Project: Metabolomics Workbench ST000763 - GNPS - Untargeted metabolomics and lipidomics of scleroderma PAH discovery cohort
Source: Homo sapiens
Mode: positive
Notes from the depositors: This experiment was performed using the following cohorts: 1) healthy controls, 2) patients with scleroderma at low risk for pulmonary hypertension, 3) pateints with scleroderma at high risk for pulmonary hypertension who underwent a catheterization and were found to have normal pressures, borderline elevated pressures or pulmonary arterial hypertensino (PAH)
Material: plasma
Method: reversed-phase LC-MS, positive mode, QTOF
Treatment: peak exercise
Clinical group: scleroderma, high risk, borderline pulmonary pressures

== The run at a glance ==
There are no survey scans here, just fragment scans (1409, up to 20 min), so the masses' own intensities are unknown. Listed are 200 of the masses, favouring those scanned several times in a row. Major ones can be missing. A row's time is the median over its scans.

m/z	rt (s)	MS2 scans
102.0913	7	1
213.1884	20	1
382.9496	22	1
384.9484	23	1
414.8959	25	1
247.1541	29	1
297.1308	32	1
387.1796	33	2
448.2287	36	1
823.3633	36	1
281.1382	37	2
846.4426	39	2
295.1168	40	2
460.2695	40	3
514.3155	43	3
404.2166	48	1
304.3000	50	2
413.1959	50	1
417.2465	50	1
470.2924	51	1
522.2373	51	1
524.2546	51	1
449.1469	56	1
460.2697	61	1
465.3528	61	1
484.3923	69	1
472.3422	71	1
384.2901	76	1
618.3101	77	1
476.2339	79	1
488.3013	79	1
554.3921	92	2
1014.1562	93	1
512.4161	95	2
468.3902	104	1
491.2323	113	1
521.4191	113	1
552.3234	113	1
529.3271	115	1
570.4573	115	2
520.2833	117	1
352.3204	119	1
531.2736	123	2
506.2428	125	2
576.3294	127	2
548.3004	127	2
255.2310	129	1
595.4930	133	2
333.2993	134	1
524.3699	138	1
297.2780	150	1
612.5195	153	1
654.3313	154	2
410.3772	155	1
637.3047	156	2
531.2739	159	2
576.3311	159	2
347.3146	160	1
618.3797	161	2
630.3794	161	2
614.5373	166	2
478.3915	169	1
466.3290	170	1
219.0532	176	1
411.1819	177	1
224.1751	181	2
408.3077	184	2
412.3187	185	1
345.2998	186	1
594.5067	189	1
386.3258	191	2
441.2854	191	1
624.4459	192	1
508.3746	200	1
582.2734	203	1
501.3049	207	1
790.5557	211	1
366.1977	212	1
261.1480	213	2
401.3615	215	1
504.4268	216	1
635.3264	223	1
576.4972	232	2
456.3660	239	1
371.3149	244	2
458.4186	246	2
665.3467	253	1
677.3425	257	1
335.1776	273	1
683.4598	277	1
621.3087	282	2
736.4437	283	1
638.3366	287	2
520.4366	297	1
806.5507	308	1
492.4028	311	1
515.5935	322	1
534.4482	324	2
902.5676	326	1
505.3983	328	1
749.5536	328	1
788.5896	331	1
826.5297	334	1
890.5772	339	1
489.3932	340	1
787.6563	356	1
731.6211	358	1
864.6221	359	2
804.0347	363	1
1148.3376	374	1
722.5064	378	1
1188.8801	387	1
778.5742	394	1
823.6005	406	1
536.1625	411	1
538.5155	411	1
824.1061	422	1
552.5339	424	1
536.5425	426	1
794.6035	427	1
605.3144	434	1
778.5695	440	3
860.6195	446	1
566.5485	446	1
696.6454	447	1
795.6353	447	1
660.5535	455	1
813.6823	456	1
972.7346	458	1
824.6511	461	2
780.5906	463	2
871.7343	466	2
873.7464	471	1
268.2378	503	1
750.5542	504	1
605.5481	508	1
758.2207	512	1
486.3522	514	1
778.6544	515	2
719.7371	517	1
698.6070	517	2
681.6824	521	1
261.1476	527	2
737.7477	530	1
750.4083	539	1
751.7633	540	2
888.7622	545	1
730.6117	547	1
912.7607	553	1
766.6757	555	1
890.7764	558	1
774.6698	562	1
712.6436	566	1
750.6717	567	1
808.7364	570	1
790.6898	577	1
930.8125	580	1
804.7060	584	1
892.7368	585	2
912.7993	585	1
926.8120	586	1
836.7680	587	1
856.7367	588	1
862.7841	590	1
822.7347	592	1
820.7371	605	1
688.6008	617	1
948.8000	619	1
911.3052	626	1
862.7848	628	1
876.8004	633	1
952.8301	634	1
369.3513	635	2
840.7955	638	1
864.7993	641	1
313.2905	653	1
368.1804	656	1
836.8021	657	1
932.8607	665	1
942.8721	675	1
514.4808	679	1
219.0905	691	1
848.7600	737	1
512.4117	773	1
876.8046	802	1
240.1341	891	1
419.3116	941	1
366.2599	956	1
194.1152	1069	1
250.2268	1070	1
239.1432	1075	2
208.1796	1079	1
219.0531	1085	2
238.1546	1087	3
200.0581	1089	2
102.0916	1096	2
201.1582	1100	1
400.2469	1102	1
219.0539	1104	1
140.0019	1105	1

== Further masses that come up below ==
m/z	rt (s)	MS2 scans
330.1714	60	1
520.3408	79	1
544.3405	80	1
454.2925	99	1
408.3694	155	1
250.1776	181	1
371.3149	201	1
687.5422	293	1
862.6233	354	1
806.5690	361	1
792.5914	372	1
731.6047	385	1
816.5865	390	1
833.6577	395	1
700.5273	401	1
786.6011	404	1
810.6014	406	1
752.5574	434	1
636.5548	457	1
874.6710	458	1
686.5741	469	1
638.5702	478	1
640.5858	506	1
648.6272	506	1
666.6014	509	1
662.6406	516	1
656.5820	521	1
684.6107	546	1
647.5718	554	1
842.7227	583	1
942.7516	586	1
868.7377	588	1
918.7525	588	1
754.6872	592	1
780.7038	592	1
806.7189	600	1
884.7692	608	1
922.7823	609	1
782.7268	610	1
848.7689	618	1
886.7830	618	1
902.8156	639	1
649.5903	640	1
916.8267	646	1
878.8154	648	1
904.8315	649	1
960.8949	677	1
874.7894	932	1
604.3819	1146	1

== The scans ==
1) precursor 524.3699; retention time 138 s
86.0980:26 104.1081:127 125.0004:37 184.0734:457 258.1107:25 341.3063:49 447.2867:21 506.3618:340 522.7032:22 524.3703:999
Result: lysophosphatidylcholine; LPC 18:0; C26H54NO7P; [M+H]+.
Peak assignments: 524.3703 = precursor; 506.3618 = C26H53NO6P+ (H2O lost); 447.2867 = C23H44O6P+; 341.3063 = C21H41O3+; 258.1107 = C8H21NO6P+; 184.0734 = C5H15NO4P+; 125.0004 = C2H6O4P+

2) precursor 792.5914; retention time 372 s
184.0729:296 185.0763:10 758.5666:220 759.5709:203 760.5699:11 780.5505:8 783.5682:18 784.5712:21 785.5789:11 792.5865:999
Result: Lipid: PC O-38:6 (C46H82NO7P, [M+H]+).
Peak assignments: 792.5865 = precursor; 758.5666 = C46H79O6P+•; 184.0729 = C5H15NO4P+

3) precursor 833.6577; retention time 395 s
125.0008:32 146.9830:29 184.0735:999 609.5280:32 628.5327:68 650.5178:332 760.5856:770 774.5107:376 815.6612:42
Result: A weak lead: SM 44:6;O2, C49H89N2O6P, [M+H]+. This scan alone may not settle the call.
Peak assignments: 760.5856 = C45H81N2O5P+•; 650.5178 = C38H71N2O4P+•; 184.0735 = C5H15NO4P+

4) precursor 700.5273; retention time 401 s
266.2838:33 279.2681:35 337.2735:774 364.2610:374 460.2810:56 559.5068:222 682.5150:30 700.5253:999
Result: A weak lead: PE O-34:3, C39H74NO7P, [M+H]+.
Peak assignments: 700.5253 = precursor; 559.5068 = C37H67O3+; 460.2810 = C23H43NO6P+; 364.2610 = C18H39NO4P+; 337.2735 = C21H37O3+; 279.2681 = C19H35O+; 266.2838 = C18H36N+

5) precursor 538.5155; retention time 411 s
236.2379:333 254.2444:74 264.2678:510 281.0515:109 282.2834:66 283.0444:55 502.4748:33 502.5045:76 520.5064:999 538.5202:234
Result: A weak lead: Cer 34:1;O2, C34H67NO3, [M+H]+.
Peak assignments: 538.5202 = precursor; 520.5064 = C34H66NO2+ (H2O lost); 264.2678 = C18H34N+; 236.2379 = C16H30N+

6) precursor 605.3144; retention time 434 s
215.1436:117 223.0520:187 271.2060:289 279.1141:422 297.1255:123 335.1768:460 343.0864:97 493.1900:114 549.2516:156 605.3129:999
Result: Formula C33H50O6P2, ion [M+H]+. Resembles Bis (2,4-di-tert-butylphenyl) pentaerythritol diphosphite (CC(C)(C)c1ccc(OP2OCC3(CO2)COP(Oc2ccc(C(C)(C)C)cc2C(C)(C)C)OC3)c(C(C)(C)C)c1) but not peak for peak; possibly an isomer.
Peak assignments: 605.3129 = precursor; 271.2060 = C19H27O+; 223.0520 = C11H12O3P+; 215.1436 = C15H19O+

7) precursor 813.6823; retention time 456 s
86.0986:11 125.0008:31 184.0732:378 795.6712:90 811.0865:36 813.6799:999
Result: [M+H]+ of SM 42:2;O2, C47H93N2O6P (rule-based lipid annotation). Sum composition; the individual chains are not resolved.
Peak assignments: 813.6799 = precursor; 795.6712 = C47H92N2O5P+ (H2O lost); 184.0732 = C5H15NO4P+; 125.0008 = C2H6O4P+

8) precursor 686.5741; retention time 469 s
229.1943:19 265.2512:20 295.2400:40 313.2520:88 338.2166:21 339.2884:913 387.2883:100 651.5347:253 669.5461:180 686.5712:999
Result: [M+NH4]+ of DG 18:1_22:5, C43H72O5 (rule-based lipid annotation). Chain lengths come from the fragments; sn-positions and double-bond positions are open.
Peak assignments: 686.5712 = precursor; 669.5461 = C43H73O5+ (NH3 lost); 651.5347 = C43H71O4+ (H2O + NH3 lost); 387.2883 = C25H39O3+; 339.2884 = C21H39O3+; 313.2520 = C22H33O+

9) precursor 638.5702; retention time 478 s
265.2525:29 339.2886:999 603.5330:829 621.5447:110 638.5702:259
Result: diacylglycerol; DG 18:1_18:1; C39H72O5; [M+NH4]+. Double-bond positions are not determined.
Peak assignments: 638.5702 = precursor; 621.5447 = C39H73O5+ (NH3 lost); 603.5330 = C39H71O4+ (H2O + NH3 lost); 339.2886 = C21H39O3+

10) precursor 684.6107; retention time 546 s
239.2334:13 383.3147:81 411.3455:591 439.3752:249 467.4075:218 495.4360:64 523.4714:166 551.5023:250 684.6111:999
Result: [M+NH4]+ of TG 38:0, C41H78O6 (rule-based lipid annotation). Sum composition; the individual chains are not resolved.
Peak assignments: 684.6111 = precursor; 551.5023 = C35H67O4+; 523.4714 = C33H63O4+; 467.4075 = C29H55O4+; 411.3455 = C25H47O4+; 383.3147 = C23H43O4+

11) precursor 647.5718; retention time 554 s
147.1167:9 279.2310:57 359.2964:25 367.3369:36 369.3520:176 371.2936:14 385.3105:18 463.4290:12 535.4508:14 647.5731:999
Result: A weak lead: CE 18:3, C45H74O2, [M+H]+.
Peak assignments: 647.5731 = precursor; 535.4508 = C37H59O2+; 463.4290 = C34H55+; 385.3105 = C26H41O2+; 371.2936 = C25H39O2+; 369.3520 = C27H45+; 367.3369 = C27H43+; 359.2964 = C24H39O2+; 279.2310 = C18H31O2+; 147.1167 = C11H15+

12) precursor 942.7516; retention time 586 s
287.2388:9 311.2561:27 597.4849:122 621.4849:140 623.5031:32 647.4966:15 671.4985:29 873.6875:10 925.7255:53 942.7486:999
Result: triacylglycerol; TG 58:11; C61H96O6; [M+NH4]+. Only the total of carbons and double bonds is known.
Peak assignments: 942.7486 = precursor; 925.7255 = C61H97O6+ (NH3 lost); 623.5031 = C41H67O4+; 621.4849 = C41H65O4+; 597.4849 = C39H65O4+; 287.2388 = C20H31O+

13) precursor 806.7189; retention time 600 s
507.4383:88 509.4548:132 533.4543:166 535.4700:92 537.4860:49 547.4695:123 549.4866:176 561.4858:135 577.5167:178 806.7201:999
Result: Level 3: TG 47:2 | C50H92O6 | [M+NH4]+. Only the total of carbons and double bonds is known.
Peak assignments: 806.7201 = precursor; 577.5167 = C37H69O4+; 561.4858 = C36H65O4+; 549.4866 = C35H65O4+; 547.4695 = C35H63O4+; 537.4860 = C34H65O4+; 535.4700 = C34H63O4+; 533.4543 = C34H61O4+; 509.4548 = C32H61O4+; 507.4383 = C32H59O4+

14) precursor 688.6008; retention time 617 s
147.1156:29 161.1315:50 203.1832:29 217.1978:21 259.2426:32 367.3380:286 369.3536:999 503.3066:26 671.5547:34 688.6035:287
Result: Fragments are those of a cholesteryl ester. Mass fits CE 20:5, C47H74O2, as [M+NH4]+. The chain is known only by its carbons and double bonds.
Peak assignments: 688.6035 = precursor; 369.3536 = C27H45+; 367.3380 = C27H43+

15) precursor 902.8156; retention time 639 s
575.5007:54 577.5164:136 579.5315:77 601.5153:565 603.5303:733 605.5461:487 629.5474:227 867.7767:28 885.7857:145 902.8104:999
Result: [M+NH4]+ of TG 54:3, C57H104O6 (rule-based lipid annotation).
Peak assignments: 902.8104 = precursor; 629.5474 = C41H73O4+; 577.5164 = C37H69O4+; 575.5007 = C37H67O4+

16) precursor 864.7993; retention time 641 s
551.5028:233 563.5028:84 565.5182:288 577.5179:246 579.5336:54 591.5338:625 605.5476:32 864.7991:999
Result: triacylglycerol; TG 51:1; C54H102O6; [M+NH4]+.
Peak assignments: 864.7991 = precursor; 605.5476 = C39H73O4+; 591.5338 = C38H71O4+; 579.5336 = C37H71O4+; 577.5179 = C37H69O4+; 565.5182 = C36H69O4+; 563.5028 = C36H67O4+; 551.5028 = C35H67O4+

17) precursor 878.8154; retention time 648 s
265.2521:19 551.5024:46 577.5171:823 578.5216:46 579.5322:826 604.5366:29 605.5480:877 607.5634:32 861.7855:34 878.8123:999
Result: [M+NH4]+ of TG 52:1, C55H104O6 (rule-based lipid annotation). Sum composition; the individual chains are not resolved.
Peak assignments: 878.8123 = precursor; 605.5480 = C39H73O4+; 579.5322 = C37H71O4+; 577.5171 = C37H69O4+; 551.5024 = C35H67O4+

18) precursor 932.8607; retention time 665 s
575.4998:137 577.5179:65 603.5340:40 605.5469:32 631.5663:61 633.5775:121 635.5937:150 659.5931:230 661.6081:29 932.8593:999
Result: triacylglycerol; TG 56:2; C59H110O6; [M+NH4]+.
Peak assignments: 932.8593 = precursor; 631.5663 = C41H75O4+; 603.5340 = C39H71O4+; 577.5179 = C37H69O4+

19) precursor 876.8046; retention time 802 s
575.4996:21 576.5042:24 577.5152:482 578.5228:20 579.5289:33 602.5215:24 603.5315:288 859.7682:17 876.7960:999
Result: [M+NH4]+ of TG 52:2, C55H102O6 (rule-based lipid annotation).

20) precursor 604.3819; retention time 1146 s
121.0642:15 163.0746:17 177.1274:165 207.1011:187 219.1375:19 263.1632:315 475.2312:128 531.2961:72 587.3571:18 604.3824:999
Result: Tentatively Cc1cc(CCC(=O)OCCOCCOCCOC(=O)CCc2cc(C)c(O)c(C(C)(C)C)c2)cc(C(C)(C)C)c1O (C34H50O8, [M+NH4]+). Class: Benzene and substituted derivatives.
Possible structures for C34H50O8 [M+NH4]+ (probability): Cc1cc(CCC(=O)OCCOCCOCCOC(=O)CCc2cc(C)c(O)c(C(C)(C)C)c2)cc(C(C)(C)C)c1O, p=0.68; Cc1cc(O)c(C(C)(C)C)cc1CCC(=O)OCCOCCOCCOC(=O)CCc1cc(C(C)(C)C)c(O)cc1C, p=0.05; not listed, p=0.27
Peak assignments: 604.3824 = precursor; 587.3571 = C34H51O8+ (NH3 lost); 531.2961 = C30H43O8+ (C4H11N lost); 475.2312 = C26H35O8+; 263.1632 = C16H23O3+; 219.1375 = C14H19O2+; 207.1011 = C12H15O3+; 177.1274 = C12H17O+; 163.0746 = C10H11O2+; 121.0642 = C8H9O+

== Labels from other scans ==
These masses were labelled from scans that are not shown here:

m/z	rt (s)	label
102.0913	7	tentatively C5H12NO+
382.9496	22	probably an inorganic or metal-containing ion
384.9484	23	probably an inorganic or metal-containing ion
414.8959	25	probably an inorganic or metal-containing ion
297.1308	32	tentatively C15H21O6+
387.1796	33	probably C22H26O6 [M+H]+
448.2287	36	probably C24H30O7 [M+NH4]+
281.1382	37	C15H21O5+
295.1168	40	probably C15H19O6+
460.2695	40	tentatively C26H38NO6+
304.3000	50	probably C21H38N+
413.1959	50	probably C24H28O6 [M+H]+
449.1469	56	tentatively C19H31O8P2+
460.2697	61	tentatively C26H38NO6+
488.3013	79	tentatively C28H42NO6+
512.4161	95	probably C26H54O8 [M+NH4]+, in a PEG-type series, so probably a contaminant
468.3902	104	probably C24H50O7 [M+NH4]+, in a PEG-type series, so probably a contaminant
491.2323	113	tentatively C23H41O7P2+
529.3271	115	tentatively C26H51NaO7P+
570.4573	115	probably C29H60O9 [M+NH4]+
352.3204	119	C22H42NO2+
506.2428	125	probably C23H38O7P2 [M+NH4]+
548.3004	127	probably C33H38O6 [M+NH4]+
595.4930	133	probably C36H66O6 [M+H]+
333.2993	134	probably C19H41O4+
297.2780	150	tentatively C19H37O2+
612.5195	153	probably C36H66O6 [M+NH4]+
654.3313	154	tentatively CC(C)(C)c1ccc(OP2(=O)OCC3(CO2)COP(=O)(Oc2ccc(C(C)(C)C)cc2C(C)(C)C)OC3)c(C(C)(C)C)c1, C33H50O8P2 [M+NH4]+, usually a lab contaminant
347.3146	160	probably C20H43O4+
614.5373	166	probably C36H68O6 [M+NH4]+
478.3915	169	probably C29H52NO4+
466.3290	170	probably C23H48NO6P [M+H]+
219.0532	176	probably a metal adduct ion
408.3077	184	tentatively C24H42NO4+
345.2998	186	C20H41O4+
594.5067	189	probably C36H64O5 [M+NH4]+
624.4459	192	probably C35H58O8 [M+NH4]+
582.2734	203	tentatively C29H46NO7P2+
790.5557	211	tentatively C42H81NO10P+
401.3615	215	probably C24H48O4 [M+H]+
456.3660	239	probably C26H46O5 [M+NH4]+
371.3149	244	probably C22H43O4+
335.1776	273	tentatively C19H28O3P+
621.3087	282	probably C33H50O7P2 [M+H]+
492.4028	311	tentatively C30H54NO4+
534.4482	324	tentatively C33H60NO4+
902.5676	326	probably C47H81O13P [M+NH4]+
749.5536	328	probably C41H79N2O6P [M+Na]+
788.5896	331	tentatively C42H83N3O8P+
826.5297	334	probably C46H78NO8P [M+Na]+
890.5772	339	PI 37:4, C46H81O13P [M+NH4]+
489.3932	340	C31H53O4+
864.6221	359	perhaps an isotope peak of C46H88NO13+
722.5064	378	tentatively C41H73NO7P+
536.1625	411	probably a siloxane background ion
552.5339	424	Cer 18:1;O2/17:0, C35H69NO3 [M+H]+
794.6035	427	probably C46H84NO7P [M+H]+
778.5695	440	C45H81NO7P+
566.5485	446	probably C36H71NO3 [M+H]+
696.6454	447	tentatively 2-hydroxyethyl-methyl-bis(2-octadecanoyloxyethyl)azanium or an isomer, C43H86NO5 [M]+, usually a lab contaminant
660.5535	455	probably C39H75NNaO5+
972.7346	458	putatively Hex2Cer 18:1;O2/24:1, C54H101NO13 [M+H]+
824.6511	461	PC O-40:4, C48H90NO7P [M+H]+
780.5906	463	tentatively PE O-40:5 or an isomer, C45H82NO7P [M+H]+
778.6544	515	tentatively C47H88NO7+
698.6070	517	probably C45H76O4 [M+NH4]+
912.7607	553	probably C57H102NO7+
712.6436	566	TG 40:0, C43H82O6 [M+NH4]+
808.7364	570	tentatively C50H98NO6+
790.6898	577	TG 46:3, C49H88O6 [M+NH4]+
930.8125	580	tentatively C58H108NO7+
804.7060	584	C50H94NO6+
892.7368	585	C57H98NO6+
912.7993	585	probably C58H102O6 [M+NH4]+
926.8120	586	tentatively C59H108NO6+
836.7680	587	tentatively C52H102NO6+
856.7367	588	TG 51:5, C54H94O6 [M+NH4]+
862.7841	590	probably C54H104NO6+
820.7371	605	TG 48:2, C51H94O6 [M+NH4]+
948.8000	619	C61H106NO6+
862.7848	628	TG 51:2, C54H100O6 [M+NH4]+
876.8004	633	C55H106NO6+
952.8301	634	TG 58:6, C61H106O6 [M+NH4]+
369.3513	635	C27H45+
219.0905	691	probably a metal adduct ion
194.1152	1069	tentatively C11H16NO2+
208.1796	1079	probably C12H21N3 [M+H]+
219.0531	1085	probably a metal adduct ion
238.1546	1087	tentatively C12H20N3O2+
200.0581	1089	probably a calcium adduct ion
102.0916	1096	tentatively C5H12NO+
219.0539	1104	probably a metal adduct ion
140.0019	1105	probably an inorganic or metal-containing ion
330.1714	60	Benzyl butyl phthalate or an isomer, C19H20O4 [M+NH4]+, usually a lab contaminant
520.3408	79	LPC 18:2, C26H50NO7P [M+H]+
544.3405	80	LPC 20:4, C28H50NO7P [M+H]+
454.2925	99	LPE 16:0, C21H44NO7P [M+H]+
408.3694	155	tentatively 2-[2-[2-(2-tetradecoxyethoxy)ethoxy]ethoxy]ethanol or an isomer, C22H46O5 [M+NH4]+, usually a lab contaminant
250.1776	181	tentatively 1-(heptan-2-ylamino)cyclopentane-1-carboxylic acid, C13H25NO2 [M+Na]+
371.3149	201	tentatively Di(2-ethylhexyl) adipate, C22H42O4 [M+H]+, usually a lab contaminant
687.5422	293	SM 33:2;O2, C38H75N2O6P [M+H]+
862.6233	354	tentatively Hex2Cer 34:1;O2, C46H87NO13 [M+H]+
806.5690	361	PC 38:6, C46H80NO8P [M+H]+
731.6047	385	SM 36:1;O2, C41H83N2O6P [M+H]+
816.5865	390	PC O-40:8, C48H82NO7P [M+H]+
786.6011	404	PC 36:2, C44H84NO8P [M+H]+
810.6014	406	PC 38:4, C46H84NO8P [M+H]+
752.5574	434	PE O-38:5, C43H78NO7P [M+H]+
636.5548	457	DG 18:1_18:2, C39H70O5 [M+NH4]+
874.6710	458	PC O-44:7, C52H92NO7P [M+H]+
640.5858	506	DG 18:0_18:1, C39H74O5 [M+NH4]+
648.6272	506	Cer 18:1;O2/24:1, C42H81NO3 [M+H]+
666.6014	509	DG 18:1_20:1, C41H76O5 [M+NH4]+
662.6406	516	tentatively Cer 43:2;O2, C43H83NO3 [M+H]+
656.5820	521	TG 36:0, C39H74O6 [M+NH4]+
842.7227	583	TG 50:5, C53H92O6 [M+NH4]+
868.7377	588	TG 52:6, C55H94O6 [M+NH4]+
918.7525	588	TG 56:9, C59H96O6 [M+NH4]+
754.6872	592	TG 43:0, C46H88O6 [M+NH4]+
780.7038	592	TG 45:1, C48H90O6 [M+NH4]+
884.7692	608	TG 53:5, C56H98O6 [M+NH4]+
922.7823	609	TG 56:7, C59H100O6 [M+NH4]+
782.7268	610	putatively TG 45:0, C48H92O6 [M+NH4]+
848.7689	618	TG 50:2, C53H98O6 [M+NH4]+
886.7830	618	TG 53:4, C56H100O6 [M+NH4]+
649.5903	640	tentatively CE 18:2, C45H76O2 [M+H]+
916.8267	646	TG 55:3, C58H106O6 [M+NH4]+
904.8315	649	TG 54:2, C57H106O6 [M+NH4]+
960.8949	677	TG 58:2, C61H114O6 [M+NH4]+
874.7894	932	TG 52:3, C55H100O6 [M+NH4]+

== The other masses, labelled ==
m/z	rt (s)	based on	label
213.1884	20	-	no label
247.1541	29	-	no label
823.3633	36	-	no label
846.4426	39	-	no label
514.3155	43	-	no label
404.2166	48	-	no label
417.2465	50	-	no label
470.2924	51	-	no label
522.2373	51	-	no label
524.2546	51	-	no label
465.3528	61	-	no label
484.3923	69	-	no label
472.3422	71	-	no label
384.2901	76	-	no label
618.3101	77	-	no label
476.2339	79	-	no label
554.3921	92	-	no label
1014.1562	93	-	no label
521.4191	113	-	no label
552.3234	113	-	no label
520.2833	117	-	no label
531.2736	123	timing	probably [M+H]+ of the molecule that gives 548.3004 (C33H38O6)
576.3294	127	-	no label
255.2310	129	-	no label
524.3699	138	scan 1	LPC 18:0, C26H54NO7P [M+H]+
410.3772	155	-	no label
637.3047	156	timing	probably [M+H]+ of the molecule that gives 654.3313 (C33H50O8P2), usually a lab contaminant
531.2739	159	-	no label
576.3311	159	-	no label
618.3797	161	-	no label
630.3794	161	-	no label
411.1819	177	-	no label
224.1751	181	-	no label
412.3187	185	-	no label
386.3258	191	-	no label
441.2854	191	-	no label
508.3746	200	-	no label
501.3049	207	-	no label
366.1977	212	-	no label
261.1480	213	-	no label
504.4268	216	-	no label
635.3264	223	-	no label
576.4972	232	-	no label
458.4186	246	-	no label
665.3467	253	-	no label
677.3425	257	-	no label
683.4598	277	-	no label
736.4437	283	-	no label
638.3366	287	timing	probably [M+NH4]+ of the molecule that gives 621.3087 (C33H50O7P2)
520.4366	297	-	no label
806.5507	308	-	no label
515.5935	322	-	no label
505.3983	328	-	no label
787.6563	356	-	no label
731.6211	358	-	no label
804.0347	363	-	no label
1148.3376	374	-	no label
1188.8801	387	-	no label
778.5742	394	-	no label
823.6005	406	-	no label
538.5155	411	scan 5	tentatively Cer 34:1;O2, C34H67NO3 [M+H]+
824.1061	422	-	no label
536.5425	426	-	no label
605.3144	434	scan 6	tentatively Bis (2,4-di-tert-butylphenyl) pentaerythritol diphosphite or an isomer, C33H50O6P2 [M+H]+, usually a lab contaminant
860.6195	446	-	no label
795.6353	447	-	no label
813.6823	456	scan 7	SM 42:2;O2, C47H93N2O6P [M+H]+
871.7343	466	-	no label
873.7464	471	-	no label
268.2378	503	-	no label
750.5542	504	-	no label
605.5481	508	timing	probably [M+H-H2O]+ of the molecule that gives 640.5858 (DG 18:0_18:1)
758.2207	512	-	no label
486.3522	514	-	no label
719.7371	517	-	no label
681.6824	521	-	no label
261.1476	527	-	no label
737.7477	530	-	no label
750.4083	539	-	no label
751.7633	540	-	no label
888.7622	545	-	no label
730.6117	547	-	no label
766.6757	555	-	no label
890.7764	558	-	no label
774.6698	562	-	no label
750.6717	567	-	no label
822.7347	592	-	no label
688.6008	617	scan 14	CE 20:5, C47H74O2 [M+NH4]+
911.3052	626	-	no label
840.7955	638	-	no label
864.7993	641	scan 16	TG 51:1, C54H102O6 [M+NH4]+
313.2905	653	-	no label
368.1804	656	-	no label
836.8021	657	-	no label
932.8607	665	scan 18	TG 56:2, C59H110O6 [M+NH4]+
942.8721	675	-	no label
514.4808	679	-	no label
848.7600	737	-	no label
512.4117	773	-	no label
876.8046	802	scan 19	TG 52:2, C55H102O6 [M+NH4]+
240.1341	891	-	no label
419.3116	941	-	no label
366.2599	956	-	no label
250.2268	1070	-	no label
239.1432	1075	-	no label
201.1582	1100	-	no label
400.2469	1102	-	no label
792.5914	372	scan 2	PC O-38:6, C46H82NO7P [M+H]+
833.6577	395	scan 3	tentatively SM 44:6;O2, C49H89N2O6P [M+H]+
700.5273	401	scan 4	tentatively PE O-34:3, C39H74NO7P [M+H]+
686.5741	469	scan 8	DG 18:1_22:5, C43H72O5 [M+NH4]+
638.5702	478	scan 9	DG 18:1_18:1, C39H72O5 [M+NH4]+
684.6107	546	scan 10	TG 38:0, C41H78O6 [M+NH4]+
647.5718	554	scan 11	tentatively CE 18:3, C45H74O2 [M+H]+
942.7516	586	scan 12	TG 58:11, C61H96O6 [M+NH4]+
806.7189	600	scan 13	TG 47:2, C50H92O6 [M+NH4]+
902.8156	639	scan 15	TG 54:3, C57H104O6 [M+NH4]+
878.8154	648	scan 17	TG 52:1, C55H104O6 [M+NH4]+
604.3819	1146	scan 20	tentatively Cc1cc(CCC(=O)OCCOCCOCCOC(=O)CCc2cc(C)c(O)c(C(C)(C)C)c2)cc(C(C)(C)C)c1O, C34H50O8 [M+NH4]+, usually a lab contaminant

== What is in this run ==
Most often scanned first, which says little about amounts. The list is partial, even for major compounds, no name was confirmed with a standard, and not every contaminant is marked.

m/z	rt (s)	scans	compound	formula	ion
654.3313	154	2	tentatively CC(C)(C)c1ccc(OP2(=O)OCC3(CO2)COP(=O)(Oc2ccc(C(C)(C)C)cc2C(C)(C)C)OC3)c(C(C)(C)C)c1, usually a lab contaminant	C33H50O8P2	[M+NH4]+
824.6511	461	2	PC O-40:4	C48H90NO7P	[M+H]+
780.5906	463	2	tentatively PE O-40:5 or an isomer	C45H82NO7P	[M+H]+
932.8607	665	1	TG 56:2	C59H110O6	[M+NH4]+
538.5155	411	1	tentatively Cer 34:1;O2	C34H67NO3	[M+H]+
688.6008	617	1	CE 20:5	C47H74O2	[M+NH4]+
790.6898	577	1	TG 46:3	C49H88O6	[M+NH4]+
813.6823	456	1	SM 42:2;O2	C47H93N2O6P	[M+H]+
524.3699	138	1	LPC 18:0	C26H54NO7P	[M+H]+
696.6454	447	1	tentatively 2-hydroxyethyl-methyl-bis(2-octadecanoyloxyethyl)azanium or an isomer, usually a lab contaminant	C43H86NO5	[M]+
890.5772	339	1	PI 37:4	C46H81O13P	[M+NH4]+
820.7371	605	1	TG 48:2	C51H94O6	[M+NH4]+
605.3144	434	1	tentatively Bis (2,4-di-tert-butylphenyl) pentaerythritol diphosphite or an isomer, usually a lab contaminant	C33H50O6P2	[M+H]+
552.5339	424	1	Cer 18:1;O2/17:0	C35H69NO3	[M+H]+
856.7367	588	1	TG 51:5	C54H94O6	[M+NH4]+
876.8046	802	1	TG 52:2	C55H102O6	[M+NH4]+
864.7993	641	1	TG 51:1	C54H102O6	[M+NH4]+
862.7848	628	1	TG 51:2	C54H100O6	[M+NH4]+
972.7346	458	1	putatively Hex2Cer 18:1;O2/24:1	C54H101NO13	[M+H]+
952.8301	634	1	TG 58:6	C61H106O6	[M+NH4]+
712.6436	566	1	TG 40:0	C43H82O6	[M+NH4]+
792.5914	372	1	PC O-38:6	C46H82NO7P	[M+H]+
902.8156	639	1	TG 54:3	C57H104O6	[M+NH4]+
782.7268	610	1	putatively TG 45:0	C48H92O6	[M+NH4]+
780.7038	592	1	TG 45:1	C48H90O6	[M+NH4]+
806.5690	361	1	PC 38:6	C46H80NO8P	[M+H]+
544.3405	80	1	LPC 20:4	C28H50NO7P	[M+H]+
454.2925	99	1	LPE 16:0	C21H44NO7P	[M+H]+
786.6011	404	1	PC 36:2	C44H84NO8P	[M+H]+
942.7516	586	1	TG 58:11	C61H96O6	[M+NH4]+
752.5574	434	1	PE O-38:5	C43H78NO7P	[M+H]+
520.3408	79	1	LPC 18:2	C26H50NO7P	[M+H]+
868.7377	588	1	TG 52:6	C55H94O6	[M+NH4]+
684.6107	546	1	TG 38:0	C41H78O6	[M+NH4]+
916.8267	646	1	TG 55:3	C58H106O6	[M+NH4]+
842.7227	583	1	TG 50:5	C53H92O6	[M+NH4]+
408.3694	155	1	tentatively 2-[2-[2-(2-tetradecoxyethoxy)ethoxy]ethoxy]ethanol or an isomer, usually a lab contaminant	C22H46O5	[M+NH4]+
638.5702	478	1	DG 18:1_18:1	C39H72O5	[M+NH4]+
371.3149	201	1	tentatively Di(2-ethylhexyl) adipate, usually a lab contaminant	C22H42O4	[M+H]+
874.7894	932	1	TG 52:3	C55H100O6	[M+NH4]+
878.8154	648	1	TG 52:1	C55H104O6	[M+NH4]+
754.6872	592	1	TG 43:0	C46H88O6	[M+NH4]+
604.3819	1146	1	tentatively Cc1cc(CCC(=O)OCCOCCOCCOC(=O)CCc2cc(C)c(O)c(C(C)(C)C)c2)cc(C(C)(C)C)c1O, usually a lab contaminant	C34H50O8	[M+NH4]+
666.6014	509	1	DG 18:1_20:1	C41H76O5	[M+NH4]+
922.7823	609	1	TG 56:7	C59H100O6	[M+NH4]+
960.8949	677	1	TG 58:2	C61H114O6	[M+NH4]+
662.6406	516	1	tentatively Cer 43:2;O2	C43H83NO3	[M+H]+
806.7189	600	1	TG 47:2	C50H92O6	[M+NH4]+
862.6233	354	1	tentatively Hex2Cer 34:1;O2	C46H87NO13	[M+H]+
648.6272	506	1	Cer 18:1;O2/24:1	C42H81NO3	[M+H]+
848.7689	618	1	TG 50:2	C53H98O6	[M+NH4]+
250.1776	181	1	tentatively 1-(heptan-2-ylamino)cyclopentane-1-carboxylic acid	C13H25NO2	[M+Na]+
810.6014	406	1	PC 38:4	C46H84NO8P	[M+H]+
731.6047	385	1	SM 36:1;O2	C41H83N2O6P	[M+H]+
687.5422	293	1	SM 33:2;O2	C38H75N2O6P	[M+H]+
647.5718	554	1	tentatively CE 18:3	C45H74O2	[M+H]+
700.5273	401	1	tentatively PE O-34:3	C39H74NO7P	[M+H]+
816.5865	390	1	PC O-40:8	C48H82NO7P	[M+H]+
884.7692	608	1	TG 53:5	C56H98O6	[M+NH4]+
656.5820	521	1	TG 36:0	C39H74O6	[M+NH4]+
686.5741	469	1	DG 18:1_22:5	C43H72O5	[M+NH4]+
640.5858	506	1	DG 18:0_18:1	C39H74O5	[M+NH4]+
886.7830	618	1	TG 53:4	C56H100O6	[M+NH4]+
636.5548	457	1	DG 18:1_18:2	C39H70O5	[M+NH4]+
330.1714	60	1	Benzyl butyl phthalate or an isomer, usually a lab contaminant	C19H20O4	[M+NH4]+
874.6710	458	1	PC O-44:7	C52H92NO7P	[M+H]+
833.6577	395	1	tentatively SM 44:6;O2	C49H89N2O6P	[M+H]+
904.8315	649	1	TG 54:2	C57H106O6	[M+NH4]+
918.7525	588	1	TG 56:9	C59H96O6	[M+NH4]+
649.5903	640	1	tentatively CE 18:2	C45H76O2	[M+H]+